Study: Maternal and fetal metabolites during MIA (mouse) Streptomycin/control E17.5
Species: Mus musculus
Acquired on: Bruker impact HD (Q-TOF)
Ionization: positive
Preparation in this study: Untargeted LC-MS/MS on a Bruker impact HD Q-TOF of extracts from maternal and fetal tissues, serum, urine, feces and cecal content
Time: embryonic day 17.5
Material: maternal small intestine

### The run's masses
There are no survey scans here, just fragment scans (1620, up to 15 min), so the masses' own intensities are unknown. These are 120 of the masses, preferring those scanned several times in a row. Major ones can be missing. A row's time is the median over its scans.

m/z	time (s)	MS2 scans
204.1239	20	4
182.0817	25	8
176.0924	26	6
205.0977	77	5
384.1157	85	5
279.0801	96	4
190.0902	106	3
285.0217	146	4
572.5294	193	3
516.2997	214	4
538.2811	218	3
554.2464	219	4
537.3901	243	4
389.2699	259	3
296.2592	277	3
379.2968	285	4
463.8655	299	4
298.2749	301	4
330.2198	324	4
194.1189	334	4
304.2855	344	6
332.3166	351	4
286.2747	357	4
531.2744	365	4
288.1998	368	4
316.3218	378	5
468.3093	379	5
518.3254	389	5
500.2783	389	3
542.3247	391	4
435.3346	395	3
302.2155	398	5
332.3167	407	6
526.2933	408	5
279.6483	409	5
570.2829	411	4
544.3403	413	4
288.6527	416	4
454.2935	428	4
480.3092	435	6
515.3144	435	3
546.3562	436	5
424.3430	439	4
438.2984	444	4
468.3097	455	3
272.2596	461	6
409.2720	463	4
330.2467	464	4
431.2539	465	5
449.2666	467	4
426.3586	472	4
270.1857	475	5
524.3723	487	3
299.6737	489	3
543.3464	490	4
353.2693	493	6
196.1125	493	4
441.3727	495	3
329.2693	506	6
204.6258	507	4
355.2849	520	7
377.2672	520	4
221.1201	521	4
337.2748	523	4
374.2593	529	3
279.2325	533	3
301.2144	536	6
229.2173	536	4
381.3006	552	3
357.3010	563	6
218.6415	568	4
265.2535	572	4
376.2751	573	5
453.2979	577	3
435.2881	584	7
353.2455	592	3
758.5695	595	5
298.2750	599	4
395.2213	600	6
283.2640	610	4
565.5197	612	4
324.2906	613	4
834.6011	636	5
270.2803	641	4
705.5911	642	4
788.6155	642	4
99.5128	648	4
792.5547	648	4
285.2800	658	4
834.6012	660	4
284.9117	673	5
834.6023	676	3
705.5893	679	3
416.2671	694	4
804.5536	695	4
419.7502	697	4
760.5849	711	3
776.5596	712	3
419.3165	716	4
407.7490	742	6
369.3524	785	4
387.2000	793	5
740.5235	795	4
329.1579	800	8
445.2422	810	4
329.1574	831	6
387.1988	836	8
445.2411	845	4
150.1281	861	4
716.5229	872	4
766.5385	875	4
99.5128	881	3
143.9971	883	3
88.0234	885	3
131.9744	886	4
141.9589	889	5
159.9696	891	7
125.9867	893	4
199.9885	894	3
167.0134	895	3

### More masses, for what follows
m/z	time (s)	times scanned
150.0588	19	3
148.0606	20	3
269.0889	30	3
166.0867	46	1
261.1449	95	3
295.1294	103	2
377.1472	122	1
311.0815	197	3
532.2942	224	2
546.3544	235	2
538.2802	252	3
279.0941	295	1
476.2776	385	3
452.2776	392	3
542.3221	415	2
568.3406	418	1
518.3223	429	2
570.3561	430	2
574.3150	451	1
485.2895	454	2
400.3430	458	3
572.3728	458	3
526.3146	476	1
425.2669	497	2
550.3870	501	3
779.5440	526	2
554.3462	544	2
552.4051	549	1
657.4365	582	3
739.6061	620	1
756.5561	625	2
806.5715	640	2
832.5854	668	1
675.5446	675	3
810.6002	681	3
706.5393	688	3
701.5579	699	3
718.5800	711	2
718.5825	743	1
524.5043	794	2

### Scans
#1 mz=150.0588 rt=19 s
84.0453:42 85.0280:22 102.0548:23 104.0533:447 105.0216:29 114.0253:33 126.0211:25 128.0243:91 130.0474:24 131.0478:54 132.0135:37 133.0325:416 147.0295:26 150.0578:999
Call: [M+H]+ of C5H11NO2S, probably Methionine, CSCCC(N)C(=O)O. (p = 0.87).
Fragment ions:
- 84.0453 C4H6NO+
- 85.0280 C4H5O2+
- 102.0548 C4H8NO2+ loss of CH4S
- 104.0533 C4H10NS+ loss of CH2O2
- 133.0325 C5H9O2S+ loss of NH3
- 150.0578 C5H12NO2S+ precursor
Possible structures for C5H11NO2S [M+H]+ (probability):
- Methionine, CSCCC(N)C(=O)O (0.87)
- something else (0.13)

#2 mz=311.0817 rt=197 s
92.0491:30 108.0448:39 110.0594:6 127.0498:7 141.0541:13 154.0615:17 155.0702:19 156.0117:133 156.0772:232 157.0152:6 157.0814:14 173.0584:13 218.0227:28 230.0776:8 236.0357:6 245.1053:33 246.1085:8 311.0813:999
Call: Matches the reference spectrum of Sulfadimethoxine. Formula C12H14N4O4S, ion [M+H]+, structure COc1cc(NS(=O)(=O)c2ccc(N)cc2)nc(OC)n1. Ambiguous: Sulfadoxine (COc1ncnc(NS(=O)(=O)c2ccc(N)cc2)c1OC) fits too.
Fragment ions:
- 92.0491 C6H6N+
- 108.0448 C6H6NO+
- 110.0594 C6H8NO+
- 127.0498 C5H7N2O2+ loss of C7H8N2O2S
- 154.0615 C6H8N3O2+ loss of C6H7NO2S
- 155.0702 C8H11O3+ loss of C4H4N4OS
- 156.0117 C6H6NO2S+ loss of C6H9N3O2
- 156.0772 C6H10N3O2+ loss of C6H5NO2S
- 218.0227 C6H8N3O4S+ loss of C6H7N
- 311.0813 C12H15N4O4S+ precursor

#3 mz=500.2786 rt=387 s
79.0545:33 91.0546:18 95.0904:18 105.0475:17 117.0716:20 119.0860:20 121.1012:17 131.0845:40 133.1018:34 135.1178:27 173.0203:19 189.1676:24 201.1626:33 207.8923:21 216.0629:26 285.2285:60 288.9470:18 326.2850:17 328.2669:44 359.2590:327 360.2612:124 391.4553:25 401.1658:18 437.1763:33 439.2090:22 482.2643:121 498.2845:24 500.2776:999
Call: Fragments are those of a lysophosphatidylethanolamine. Mass fits LPE 20:5, C25H42NO7P, as [M+H]+.
Fragment ions:
- 79.0545 C6H7+
- 91.0546 C7H7+
- 119.0860 C9H11+
- 121.1012 C9H13+
- 133.1018 C10H13+
- 135.1178 C10H15+
- 173.0203 C3H10O6P+
- 216.0629 C5H15NO6P+
- 326.2850 C23H36N+ loss of C2H7O7P
- 359.2590 C23H35O3+ loss of C2H8NO4P
- 500.2776 C25H43NO7P+ precursor

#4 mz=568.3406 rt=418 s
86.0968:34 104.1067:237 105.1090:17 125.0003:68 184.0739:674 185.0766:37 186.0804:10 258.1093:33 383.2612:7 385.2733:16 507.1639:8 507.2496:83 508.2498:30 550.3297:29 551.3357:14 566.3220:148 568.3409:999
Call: Lipid: LPC 22:6 (C30H50NO7P, [M+H]+).
Fragment ions:
- 86.0968 C5H12N+
- 104.1067 C5H14NO+
- 125.0003 C2H6O4P+
- 184.0739 C5H15NO4P+
- 258.1093 C8H21NO6P+
- 550.3297 C30H49NO6P+ loss of H2O
- 568.3409 C30H51NO7P+ precursor

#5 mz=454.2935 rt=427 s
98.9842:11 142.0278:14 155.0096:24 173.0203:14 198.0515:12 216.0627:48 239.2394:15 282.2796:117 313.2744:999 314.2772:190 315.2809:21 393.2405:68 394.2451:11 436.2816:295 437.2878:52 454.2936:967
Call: lysophosphatidylethanolamine; LPE 16:0; C21H44NO7P; [M+H]+.
Fragment ions:
- 216.0627 C5H15NO6P+
- 282.2796 C18H36NO+ loss of C3H9O6P
- 313.2744 C19H37O3+ loss of C2H8NO4P
- 393.2405 C19H38O6P+ loss of C2H7NO
- 436.2816 C21H43NO6P+ loss of H2O
- 454.2936 C21H45NO7P+ precursor

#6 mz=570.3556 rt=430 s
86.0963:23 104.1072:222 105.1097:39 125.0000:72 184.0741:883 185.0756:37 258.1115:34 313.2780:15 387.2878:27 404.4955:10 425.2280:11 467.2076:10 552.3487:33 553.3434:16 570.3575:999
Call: Level 3: LPC 22:5 | C30H52NO7P | [M+H]+. Double-bond position and branching are not determined.
Fragment ions:
- 104.1072 C5H14NO+
- 125.0000 C2H6O4P+
- 184.0741 C5H15NO4P+
- 570.3575 C30H53NO7P+ precursor

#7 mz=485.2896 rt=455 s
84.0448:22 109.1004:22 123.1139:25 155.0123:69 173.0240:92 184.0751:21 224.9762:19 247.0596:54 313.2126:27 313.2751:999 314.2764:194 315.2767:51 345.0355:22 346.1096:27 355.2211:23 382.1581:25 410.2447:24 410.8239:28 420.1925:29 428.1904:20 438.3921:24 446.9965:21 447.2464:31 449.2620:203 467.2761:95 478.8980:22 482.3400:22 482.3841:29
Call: A weak lead: LPG 16:0, C22H45O9P, [M+H]+. A better scan would help confirm this. (p = 0.70).
Fragment ions:
- 313.2751 C19H37O3+ loss of C3H9O6P
- 467.2761 C22H44O8P+ loss of H2O

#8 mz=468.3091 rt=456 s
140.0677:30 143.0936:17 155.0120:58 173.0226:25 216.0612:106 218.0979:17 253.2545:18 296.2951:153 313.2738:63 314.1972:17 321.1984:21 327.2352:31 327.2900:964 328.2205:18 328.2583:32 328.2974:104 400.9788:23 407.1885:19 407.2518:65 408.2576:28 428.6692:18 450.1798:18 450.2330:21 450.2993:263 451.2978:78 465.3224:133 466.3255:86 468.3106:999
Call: LPE 17:0, C22H46NO7P, [M+H]+; lysophosphatidylethanolamine by its class-specific fragments.
Fragment ions:
- 296.2951 C19H38NO+ loss of C3H9O6P
- 313.2738 C19H37O3+ loss of C3H10NO4P
- 327.2900 C20H39O3+ loss of C2H8NO4P
- 450.2993 C22H45NO6P+ loss of H2O
- 468.3106 C22H47NO7P+ precursor

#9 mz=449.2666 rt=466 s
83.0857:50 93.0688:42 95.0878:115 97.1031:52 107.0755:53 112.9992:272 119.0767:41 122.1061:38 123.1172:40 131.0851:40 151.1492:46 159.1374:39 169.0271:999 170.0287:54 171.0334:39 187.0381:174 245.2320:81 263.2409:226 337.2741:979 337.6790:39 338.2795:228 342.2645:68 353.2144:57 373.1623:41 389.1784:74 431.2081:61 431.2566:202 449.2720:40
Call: Tentatively CCCCCC=CCC=CCCCCCCCC(=O)OCC(O)COP(=O)(O)OC or a related isomer (C22H41O7P, [M+H]+). A better scan would help confirm this. (p = 0.55).
Fragment ions:
- 83.0857 C6H11+
- 112.9992 CH6O4P+
- 123.1172 C9H15+
- 131.0851 C10H11+
- 151.1492 C11H19+
- 169.0271 C4H10O5P+
- 337.2741 C21H37O3+ loss of CH5O4P
- 431.2566 C22H40O6P+ loss of H2O
- 449.2720 C22H42O7P+ precursor

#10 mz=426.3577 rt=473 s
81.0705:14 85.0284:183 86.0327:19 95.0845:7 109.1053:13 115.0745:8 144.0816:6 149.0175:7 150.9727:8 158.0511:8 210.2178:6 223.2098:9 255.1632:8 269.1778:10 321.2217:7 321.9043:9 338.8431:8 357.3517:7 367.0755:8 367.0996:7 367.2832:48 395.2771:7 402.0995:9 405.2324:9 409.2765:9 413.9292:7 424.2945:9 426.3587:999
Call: Level 3: CAR 18:1 | C25H47NO4 | [M+H]+. The chain is known only by its carbons and double bonds.
Fragment ions:
- 81.0705 C6H9+
- 85.0284 C4H5O2+
- 367.2832 C22H39O4+ loss of C3H9N
- 426.3587 C25H48NO4+ precursor

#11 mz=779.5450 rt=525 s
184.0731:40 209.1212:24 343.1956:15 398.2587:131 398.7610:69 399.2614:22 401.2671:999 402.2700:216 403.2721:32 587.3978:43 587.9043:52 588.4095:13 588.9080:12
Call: A weak lead: MG 20:4, C23H38O4, [2M+Na]+. This ion alone may not settle the call. (p = 0.79).
Fragment ions:
- 401.2671 C23H38NaO4+
- 587.3978 C35H55O7+ loss of C11H21NaO

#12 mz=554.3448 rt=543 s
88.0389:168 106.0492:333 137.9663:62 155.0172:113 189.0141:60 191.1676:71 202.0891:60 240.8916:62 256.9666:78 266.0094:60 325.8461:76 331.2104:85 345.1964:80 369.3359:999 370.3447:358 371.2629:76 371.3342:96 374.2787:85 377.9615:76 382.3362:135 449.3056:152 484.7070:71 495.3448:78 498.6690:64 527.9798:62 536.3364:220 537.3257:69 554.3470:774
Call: A weak lead: LPS 20:0, C26H52NO9P, [M+H]+. (p = 0.51).
Fragment ions:
- 88.0389 C3H6NO2+
- 106.0492 C3H8NO3+
- 331.2104 C17H31O6+
- 369.3359 C23H45O3+ loss of C3H8NO6P
- 495.3448 C25H52O7P+ loss of CHNO2
- 536.3364 C26H51NO8P+ loss of H2O
- 554.3470 C26H53NO9P+ precursor

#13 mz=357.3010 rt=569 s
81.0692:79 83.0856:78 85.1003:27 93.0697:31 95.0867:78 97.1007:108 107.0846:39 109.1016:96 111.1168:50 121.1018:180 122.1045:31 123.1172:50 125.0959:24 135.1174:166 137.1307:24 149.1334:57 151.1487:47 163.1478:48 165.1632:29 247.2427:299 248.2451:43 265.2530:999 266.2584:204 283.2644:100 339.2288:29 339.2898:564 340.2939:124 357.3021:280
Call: MG 18:1, C21H40O4, [M+H]+ (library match).
Fragment ions:
- 81.0692 C6H9+
- 83.0856 C6H11+
- 93.0697 C7H9+
- 97.1007 C7H13+
- 109.1016 C8H13+
- 111.1168 C8H15+
- 121.1018 C9H13+
- 123.1172 C9H15+
- 125.0959 C8H13O+
- 135.1174 C10H15+
- 149.1334 C11H17+
- 151.1487 C11H19+
- 163.1478 C12H19+
- 165.1632 C12H21+ loss of C9H20O4
- 247.2427 C18H31+
- 265.2530 C18H33O+ loss of C3H8O3
- 283.2644 C18H35O2+ loss of C3H6O2
- 339.2898 C21H39O3+ loss of H2O
- 357.3021 C21H41O4+ precursor

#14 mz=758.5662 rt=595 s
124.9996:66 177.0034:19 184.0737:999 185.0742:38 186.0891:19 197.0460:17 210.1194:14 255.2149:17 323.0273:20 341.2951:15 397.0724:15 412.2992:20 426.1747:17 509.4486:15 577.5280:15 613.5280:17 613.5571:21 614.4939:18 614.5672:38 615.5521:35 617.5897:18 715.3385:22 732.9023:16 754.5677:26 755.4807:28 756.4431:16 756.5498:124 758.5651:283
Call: Fragments are those of a phosphatidylcholine. Mass fits PC 34:2, C42H80NO8P, as [M+H]+.
Fragment ions:
- 124.9996 C2H6O4P+
- 184.0737 C5H15NO4P+
- 758.5651 C42H81NO8P+ precursor

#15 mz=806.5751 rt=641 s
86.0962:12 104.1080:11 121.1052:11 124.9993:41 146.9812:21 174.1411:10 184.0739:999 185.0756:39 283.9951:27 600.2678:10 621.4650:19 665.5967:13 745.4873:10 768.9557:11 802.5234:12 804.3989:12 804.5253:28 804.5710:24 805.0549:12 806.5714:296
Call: [M+H]+ of PC 38:6, C46H80NO8P. (p = 0.94).
Fragment ions:
- 124.9993 C2H6O4P+
- 184.0739 C5H15NO4P+
- 806.5714 C46H81NO8P+ precursor

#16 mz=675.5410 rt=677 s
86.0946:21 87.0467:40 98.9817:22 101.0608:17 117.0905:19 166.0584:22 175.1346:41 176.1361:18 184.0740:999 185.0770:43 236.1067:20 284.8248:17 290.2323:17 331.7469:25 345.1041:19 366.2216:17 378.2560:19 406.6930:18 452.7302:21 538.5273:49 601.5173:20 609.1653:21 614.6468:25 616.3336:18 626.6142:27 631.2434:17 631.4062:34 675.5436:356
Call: Fragments are those of a sphingomyelin. Mass fits SM 32:1;O2, C37H75N2O6P, as [M+H]+.
Fragment ions:
- 184.0740 C5H15NO4P+
- 675.5436 C37H76N2O6P+ precursor

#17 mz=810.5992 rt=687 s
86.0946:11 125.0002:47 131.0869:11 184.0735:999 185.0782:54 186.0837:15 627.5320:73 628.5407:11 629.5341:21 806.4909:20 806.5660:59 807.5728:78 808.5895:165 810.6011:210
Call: Level 3: PC 38:4 | C46H84NO8P | [M+H]+.
Fragment ions:
- 125.0002 C2H6O4P+
- 184.0735 C5H15NO4P+
- 810.6011 C46H85NO8P+ precursor

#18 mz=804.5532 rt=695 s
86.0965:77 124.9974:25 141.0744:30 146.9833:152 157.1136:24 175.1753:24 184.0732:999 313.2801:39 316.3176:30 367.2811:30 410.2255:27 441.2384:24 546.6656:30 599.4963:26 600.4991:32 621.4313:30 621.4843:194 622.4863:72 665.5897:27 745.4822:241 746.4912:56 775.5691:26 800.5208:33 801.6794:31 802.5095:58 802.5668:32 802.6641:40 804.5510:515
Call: [M+H]+ of PC 38:7, C46H78NO8P. (p = 0.90).
Fragment ions:
- 86.0965 C5H12N+
- 184.0732 C5H15NO4P+
- 621.4843 C34H70O7P+ loss of C12H9NO
- 745.4822 C43H70O8P+ loss of C3H9N
- 804.5510 C46H79NO8P+ precursor

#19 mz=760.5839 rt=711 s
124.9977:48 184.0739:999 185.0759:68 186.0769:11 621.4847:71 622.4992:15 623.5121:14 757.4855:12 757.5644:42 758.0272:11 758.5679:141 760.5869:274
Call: Lipid: PC 34:1 (C42H82NO8P, [M+H]+).
Fragment ions:
- 184.0739 C5H15NO4P+
- 621.4847 C34H70O7P+ loss of C8H13NO
- 760.5869 C42H83NO8P+ precursor

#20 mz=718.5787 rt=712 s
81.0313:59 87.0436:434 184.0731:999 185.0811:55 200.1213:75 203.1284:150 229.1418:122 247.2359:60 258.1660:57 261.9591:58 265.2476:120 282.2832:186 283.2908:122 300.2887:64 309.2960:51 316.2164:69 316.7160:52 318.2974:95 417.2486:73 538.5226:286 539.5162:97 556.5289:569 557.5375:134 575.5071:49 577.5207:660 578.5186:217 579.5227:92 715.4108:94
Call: Lipid: PC O-32:1 (C40H80NO7P, [M+H]+).
Fragment ions:
- 87.0436 C4H7O2+
- 184.0731 C5H15NO4P+
- 185.0811 C9H13O4+
- 203.1284 C10H19O4+
- 300.2887 C18H38NO2+
- 538.5226 C34H68NO3+ loss of C6H13O4P
- 556.5289 C34H70NO4+ loss of C6H11O3P
- 575.5071 C37H67O4+
- 577.5207 C37H69O4+

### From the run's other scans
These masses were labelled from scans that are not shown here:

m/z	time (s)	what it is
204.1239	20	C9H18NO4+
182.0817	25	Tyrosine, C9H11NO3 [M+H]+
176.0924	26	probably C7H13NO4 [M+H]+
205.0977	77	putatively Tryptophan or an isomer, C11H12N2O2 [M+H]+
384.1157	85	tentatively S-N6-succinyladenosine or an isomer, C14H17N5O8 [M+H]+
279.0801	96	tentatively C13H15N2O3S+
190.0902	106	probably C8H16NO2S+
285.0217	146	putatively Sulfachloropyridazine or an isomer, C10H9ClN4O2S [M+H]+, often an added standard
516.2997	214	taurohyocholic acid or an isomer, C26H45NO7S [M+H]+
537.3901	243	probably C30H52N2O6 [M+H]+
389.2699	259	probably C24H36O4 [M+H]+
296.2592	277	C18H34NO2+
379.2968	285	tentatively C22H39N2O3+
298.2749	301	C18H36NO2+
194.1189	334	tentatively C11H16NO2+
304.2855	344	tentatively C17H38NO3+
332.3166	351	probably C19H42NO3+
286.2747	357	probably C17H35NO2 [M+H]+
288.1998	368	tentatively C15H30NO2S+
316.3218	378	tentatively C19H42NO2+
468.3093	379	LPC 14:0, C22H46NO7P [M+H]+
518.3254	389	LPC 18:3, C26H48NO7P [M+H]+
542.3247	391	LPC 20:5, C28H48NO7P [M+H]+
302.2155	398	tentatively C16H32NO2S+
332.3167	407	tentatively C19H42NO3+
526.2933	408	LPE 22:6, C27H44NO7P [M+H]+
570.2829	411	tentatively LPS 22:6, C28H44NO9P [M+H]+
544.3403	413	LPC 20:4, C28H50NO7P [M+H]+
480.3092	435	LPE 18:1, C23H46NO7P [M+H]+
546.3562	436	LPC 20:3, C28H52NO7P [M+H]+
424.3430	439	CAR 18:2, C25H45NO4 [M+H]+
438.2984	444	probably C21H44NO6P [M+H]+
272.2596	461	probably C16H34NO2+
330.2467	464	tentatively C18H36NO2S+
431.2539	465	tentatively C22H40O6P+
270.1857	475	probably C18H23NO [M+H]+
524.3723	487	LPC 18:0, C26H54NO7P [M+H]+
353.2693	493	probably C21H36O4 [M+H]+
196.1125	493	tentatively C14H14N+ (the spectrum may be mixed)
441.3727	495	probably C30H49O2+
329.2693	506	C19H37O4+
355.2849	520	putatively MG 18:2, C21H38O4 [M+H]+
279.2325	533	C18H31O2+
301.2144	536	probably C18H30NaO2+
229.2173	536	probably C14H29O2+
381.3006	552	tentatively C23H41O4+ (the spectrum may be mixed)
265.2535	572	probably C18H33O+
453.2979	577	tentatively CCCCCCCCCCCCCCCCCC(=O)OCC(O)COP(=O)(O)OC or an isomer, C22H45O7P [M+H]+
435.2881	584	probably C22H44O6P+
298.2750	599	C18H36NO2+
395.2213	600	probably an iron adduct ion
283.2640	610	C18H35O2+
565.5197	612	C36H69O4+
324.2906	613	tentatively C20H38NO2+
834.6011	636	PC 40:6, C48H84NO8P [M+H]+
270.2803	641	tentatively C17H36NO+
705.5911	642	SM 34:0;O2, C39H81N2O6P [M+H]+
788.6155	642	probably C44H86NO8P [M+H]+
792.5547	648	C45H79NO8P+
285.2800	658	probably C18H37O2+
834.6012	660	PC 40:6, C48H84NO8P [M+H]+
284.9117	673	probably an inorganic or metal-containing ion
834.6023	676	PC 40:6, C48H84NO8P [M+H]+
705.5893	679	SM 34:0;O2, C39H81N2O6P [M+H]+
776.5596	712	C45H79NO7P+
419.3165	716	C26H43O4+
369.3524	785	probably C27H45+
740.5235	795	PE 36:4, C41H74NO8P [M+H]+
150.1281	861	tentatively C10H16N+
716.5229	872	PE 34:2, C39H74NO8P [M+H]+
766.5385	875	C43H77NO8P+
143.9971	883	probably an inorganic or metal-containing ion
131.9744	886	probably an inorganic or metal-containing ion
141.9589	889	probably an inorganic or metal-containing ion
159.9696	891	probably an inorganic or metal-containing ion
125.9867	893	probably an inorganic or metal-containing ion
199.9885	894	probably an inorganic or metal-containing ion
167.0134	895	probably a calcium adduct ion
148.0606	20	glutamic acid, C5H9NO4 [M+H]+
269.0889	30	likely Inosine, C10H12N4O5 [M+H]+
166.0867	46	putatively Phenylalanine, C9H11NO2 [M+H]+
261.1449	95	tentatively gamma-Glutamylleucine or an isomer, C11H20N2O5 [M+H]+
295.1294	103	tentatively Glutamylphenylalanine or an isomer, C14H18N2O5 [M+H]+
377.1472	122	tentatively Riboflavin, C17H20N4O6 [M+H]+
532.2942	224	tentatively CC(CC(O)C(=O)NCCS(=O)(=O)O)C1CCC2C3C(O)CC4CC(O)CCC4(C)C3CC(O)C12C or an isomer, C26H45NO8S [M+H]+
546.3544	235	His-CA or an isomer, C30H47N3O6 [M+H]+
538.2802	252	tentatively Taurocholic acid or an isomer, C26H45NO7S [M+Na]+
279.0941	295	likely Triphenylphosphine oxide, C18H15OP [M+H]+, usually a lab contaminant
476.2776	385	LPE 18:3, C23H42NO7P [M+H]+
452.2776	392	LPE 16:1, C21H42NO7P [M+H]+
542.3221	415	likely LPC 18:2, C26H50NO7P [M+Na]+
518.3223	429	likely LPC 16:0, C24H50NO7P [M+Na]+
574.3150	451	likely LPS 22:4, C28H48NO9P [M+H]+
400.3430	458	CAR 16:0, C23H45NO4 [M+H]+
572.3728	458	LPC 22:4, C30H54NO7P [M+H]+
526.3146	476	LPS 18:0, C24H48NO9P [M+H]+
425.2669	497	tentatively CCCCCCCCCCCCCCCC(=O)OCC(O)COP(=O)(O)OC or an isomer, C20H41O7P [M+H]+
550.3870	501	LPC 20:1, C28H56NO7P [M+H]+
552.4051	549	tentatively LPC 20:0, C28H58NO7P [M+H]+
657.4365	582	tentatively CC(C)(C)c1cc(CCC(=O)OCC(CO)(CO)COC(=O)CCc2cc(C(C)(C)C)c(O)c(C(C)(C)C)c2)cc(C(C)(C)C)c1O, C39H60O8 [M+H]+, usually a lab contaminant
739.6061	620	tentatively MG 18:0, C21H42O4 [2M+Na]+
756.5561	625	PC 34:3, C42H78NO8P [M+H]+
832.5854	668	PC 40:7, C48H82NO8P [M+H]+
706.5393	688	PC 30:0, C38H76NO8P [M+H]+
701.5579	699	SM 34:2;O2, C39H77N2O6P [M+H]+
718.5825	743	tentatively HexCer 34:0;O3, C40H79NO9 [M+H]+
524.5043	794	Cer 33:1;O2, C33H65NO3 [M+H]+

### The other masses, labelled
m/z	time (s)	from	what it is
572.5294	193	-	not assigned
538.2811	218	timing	probably [M+Na]+ of the molecule that gives 516.2997 (taurohyocholic acid or an isomer)
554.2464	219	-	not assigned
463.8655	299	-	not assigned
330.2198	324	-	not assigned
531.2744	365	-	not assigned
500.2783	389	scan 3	LPE 20:5, C25H42NO7P [M+H]+
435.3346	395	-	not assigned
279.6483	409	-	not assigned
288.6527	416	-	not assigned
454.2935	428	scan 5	LPE 16:0, C21H44NO7P [M+H]+
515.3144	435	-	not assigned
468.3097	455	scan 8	LPE 17:0, C22H46NO7P [M+H]+
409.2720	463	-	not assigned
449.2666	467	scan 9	tentatively CCCCCC=CCC=CCCCCCCCC(=O)OCC(O)COP(=O)(O)OC or an isomer, C22H41O7P [M+H]+
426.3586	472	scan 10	CAR 18:1, C25H47NO4 [M+H]+
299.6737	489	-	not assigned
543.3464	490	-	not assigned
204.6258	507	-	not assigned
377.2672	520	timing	probably [M+Na]+ of the molecule that gives 355.2849 (putatively MG 18:2)
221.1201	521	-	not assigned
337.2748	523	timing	probably [M+H-H2O]+ of the molecule that gives 355.2849 (putatively MG 18:2)
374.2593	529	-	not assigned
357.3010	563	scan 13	putatively MG 18:1, C21H40O4 [M+H]+
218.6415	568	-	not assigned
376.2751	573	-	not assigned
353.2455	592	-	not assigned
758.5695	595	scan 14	PC 34:2, C42H80NO8P [M+H]+
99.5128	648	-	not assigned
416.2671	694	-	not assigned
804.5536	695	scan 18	PC 38:7, C46H78NO8P [M+H]+
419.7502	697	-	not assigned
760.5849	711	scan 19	PC 34:1, C42H82NO8P [M+H]+
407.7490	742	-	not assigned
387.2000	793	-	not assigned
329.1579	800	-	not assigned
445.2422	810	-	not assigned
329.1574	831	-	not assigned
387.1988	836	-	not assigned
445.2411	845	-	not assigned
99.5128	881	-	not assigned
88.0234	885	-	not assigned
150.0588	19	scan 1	likely Methionine, C5H11NO2S [M+H]+
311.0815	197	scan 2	putatively Sulfadimethoxine or an isomer, C12H14N4O4S [M+H]+, often an added standard
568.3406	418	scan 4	LPC 22:6, C30H50NO7P [M+H]+
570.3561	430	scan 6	LPC 22:5, C30H52NO7P [M+H]+
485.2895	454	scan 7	tentatively LPG 16:0, C22H45O9P [M+H]+
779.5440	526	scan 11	tentatively MG 20:4, C23H38O4 [2M+Na]+
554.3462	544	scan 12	tentatively LPS 20:0, C26H52NO9P [M+H]+
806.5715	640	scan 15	PC 38:6, C46H80NO8P [M+H]+
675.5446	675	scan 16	SM 32:1;O2, C37H75N2O6P [M+H]+
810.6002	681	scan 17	PC 38:4, C46H84NO8P [M+H]+
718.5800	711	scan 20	PC O-32:1, C40H80NO7P [M+H]+

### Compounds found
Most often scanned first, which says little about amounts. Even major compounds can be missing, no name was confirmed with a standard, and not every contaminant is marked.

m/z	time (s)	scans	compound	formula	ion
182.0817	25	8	Tyrosine	C9H11NO3	[M+H]+
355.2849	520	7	putatively MG 18:2	C21H38O4	[M+H]+
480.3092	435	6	LPE 18:1	C23H46NO7P	[M+H]+
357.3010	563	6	putatively MG 18:1	C21H40O4	[M+H]+
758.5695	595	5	PC 34:2	C42H80NO8P	[M+H]+
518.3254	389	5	LPC 18:3	C26H48NO7P	[M+H]+
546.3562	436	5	LPC 20:3	C28H52NO7P	[M+H]+
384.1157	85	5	tentatively S-N6-succinyladenosine or an isomer	C14H17N5O8	[M+H]+
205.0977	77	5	putatively Tryptophan or an isomer	C11H12N2O2	[M+H]+
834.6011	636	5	PC 40:6	C48H84NO8P	[M+H]+
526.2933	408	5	LPE 22:6	C27H44NO7P	[M+H]+
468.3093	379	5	LPC 14:0	C22H46NO7P	[M+H]+
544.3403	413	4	LPC 20:4	C28H50NO7P	[M+H]+
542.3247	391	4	LPC 20:5	C28H48NO7P	[M+H]+
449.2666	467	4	tentatively CCCCCC=CCC=CCCCCCCCC(=O)OCC(O)COP(=O)(O)OC or an isomer	C22H41O7P	[M+H]+
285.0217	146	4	putatively Sulfachloropyridazine or an isomer, often an added standard	C10H9ClN4O2S	[M+H]+
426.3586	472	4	CAR 18:1	C25H47NO4	[M+H]+
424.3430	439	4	CAR 18:2	C25H45NO4	[M+H]+
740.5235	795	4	PE 36:4	C41H74NO8P	[M+H]+
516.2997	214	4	taurohyocholic acid or an isomer	C26H45NO7S	[M+H]+
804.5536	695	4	PC 38:7	C46H78NO8P	[M+H]+
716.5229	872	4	PE 34:2	C39H74NO8P	[M+H]+
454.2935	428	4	LPE 16:0	C21H44NO7P	[M+H]+
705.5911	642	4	SM 34:0;O2	C39H81N2O6P	[M+H]+
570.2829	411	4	tentatively LPS 22:6	C28H44NO9P	[M+H]+
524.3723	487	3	LPC 18:0	C26H54NO7P	[M+H]+
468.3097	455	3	LPE 17:0	C22H46NO7P	[M+H]+
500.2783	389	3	LPE 20:5	C25H42NO7P	[M+H]+
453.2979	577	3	tentatively CCCCCCCCCCCCCCCCCC(=O)OCC(O)COP(=O)(O)OC or an isomer	C22H45O7P	[M+H]+
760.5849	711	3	PC 34:1	C42H82NO8P	[M+H]+
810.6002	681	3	PC 38:4	C46H84NO8P	[M+H]+
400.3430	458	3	CAR 16:0	C23H45NO4	[M+H]+
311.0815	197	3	putatively Sulfadimethoxine or an isomer, often an added standard	C12H14N4O4S	[M+H]+
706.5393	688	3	PC 30:0	C38H76NO8P	[M+H]+
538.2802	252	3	tentatively Taurocholic acid or an isomer	C26H45NO7S	[M+Na]+
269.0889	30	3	likely Inosine	C10H12N4O5	[M+H]+
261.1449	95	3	tentatively gamma-Glutamylleucine or an isomer	C11H20N2O5	[M+H]+
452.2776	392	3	LPE 16:1	C21H42NO7P	[M+H]+
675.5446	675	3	SM 32:1;O2	C37H75N2O6P	[M+H]+
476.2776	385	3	LPE 18:3	C23H42NO7P	[M+H]+
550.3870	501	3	LPC 20:1	C28H56NO7P	[M+H]+
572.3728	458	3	LPC 22:4	C30H54NO7P	[M+H]+
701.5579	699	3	SM 34:2;O2	C39H77N2O6P	[M+H]+
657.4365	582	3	tentatively CC(C)(C)c1cc(CCC(=O)OCC(CO)(CO)COC(=O)CCc2cc(C(C)(C)C)c(O)c(C(C)(C)C)c2)cc(C(C)(C)C)c1O, usually a lab contaminant	C39H60O8	[M+H]+
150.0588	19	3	likely Methionine	C5H11NO2S	[M+H]+
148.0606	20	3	glutamic acid	C5H9NO4	[M+H]+
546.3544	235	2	His-CA or an isomer	C30H47N3O6	[M+H]+
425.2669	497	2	tentatively CCCCCCCCCCCCCCCC(=O)OCC(O)COP(=O)(O)OC or an isomer	C20H41O7P	[M+H]+
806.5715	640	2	PC 38:6	C46H80NO8P	[M+H]+
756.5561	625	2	PC 34:3	C42H78NO8P	[M+H]+
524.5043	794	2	Cer 33:1;O2	C33H65NO3	[M+H]+
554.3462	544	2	tentatively LPS 20:0	C26H52NO9P	[M+H]+
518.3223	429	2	likely LPC 16:0	C24H50NO7P	[M+Na]+
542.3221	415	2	likely LPC 18:2	C26H50NO7P	[M+Na]+
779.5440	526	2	tentatively MG 20:4	C23H38O4	[2M+Na]+
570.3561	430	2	LPC 22:5	C30H52NO7P	[M+H]+
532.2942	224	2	tentatively CC(CC(O)C(=O)NCCS(=O)(=O)O)C1CCC2C3C(O)CC4CC(O)CCC4(C)C3CC(O)C12C or an isomer	C26H45NO8S	[M+H]+
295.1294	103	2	tentatively Glutamylphenylalanine or an isomer	C14H18N2O5	[M+H]+
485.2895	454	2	tentatively LPG 16:0	C22H45O9P	[M+H]+
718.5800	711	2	PC O-32:1	C40H80NO7P	[M+H]+
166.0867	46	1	putatively Phenylalanine	C9H11NO2	[M+H]+
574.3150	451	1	likely LPS 22:4	C28H48NO9P	[M+H]+
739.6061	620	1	tentatively MG 18:0	C21H42O4	[2M+Na]+
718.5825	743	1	tentatively HexCer 34:0;O3	C40H79NO9	[M+H]+
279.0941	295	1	likely Triphenylphosphine oxide, usually a lab contaminant	C18H15OP	[M+H]+
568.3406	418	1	LPC 22:6	C30H50NO7P	[M+H]+
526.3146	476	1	LPS 18:0	C24H48NO9P	[M+H]+
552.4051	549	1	tentatively LPC 20:0	C28H58NO7P	[M+H]+
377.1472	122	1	tentatively Riboflavin	C17H20N4O6	[M+H]+
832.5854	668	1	PC 40:7	C48H82NO8P	[M+H]+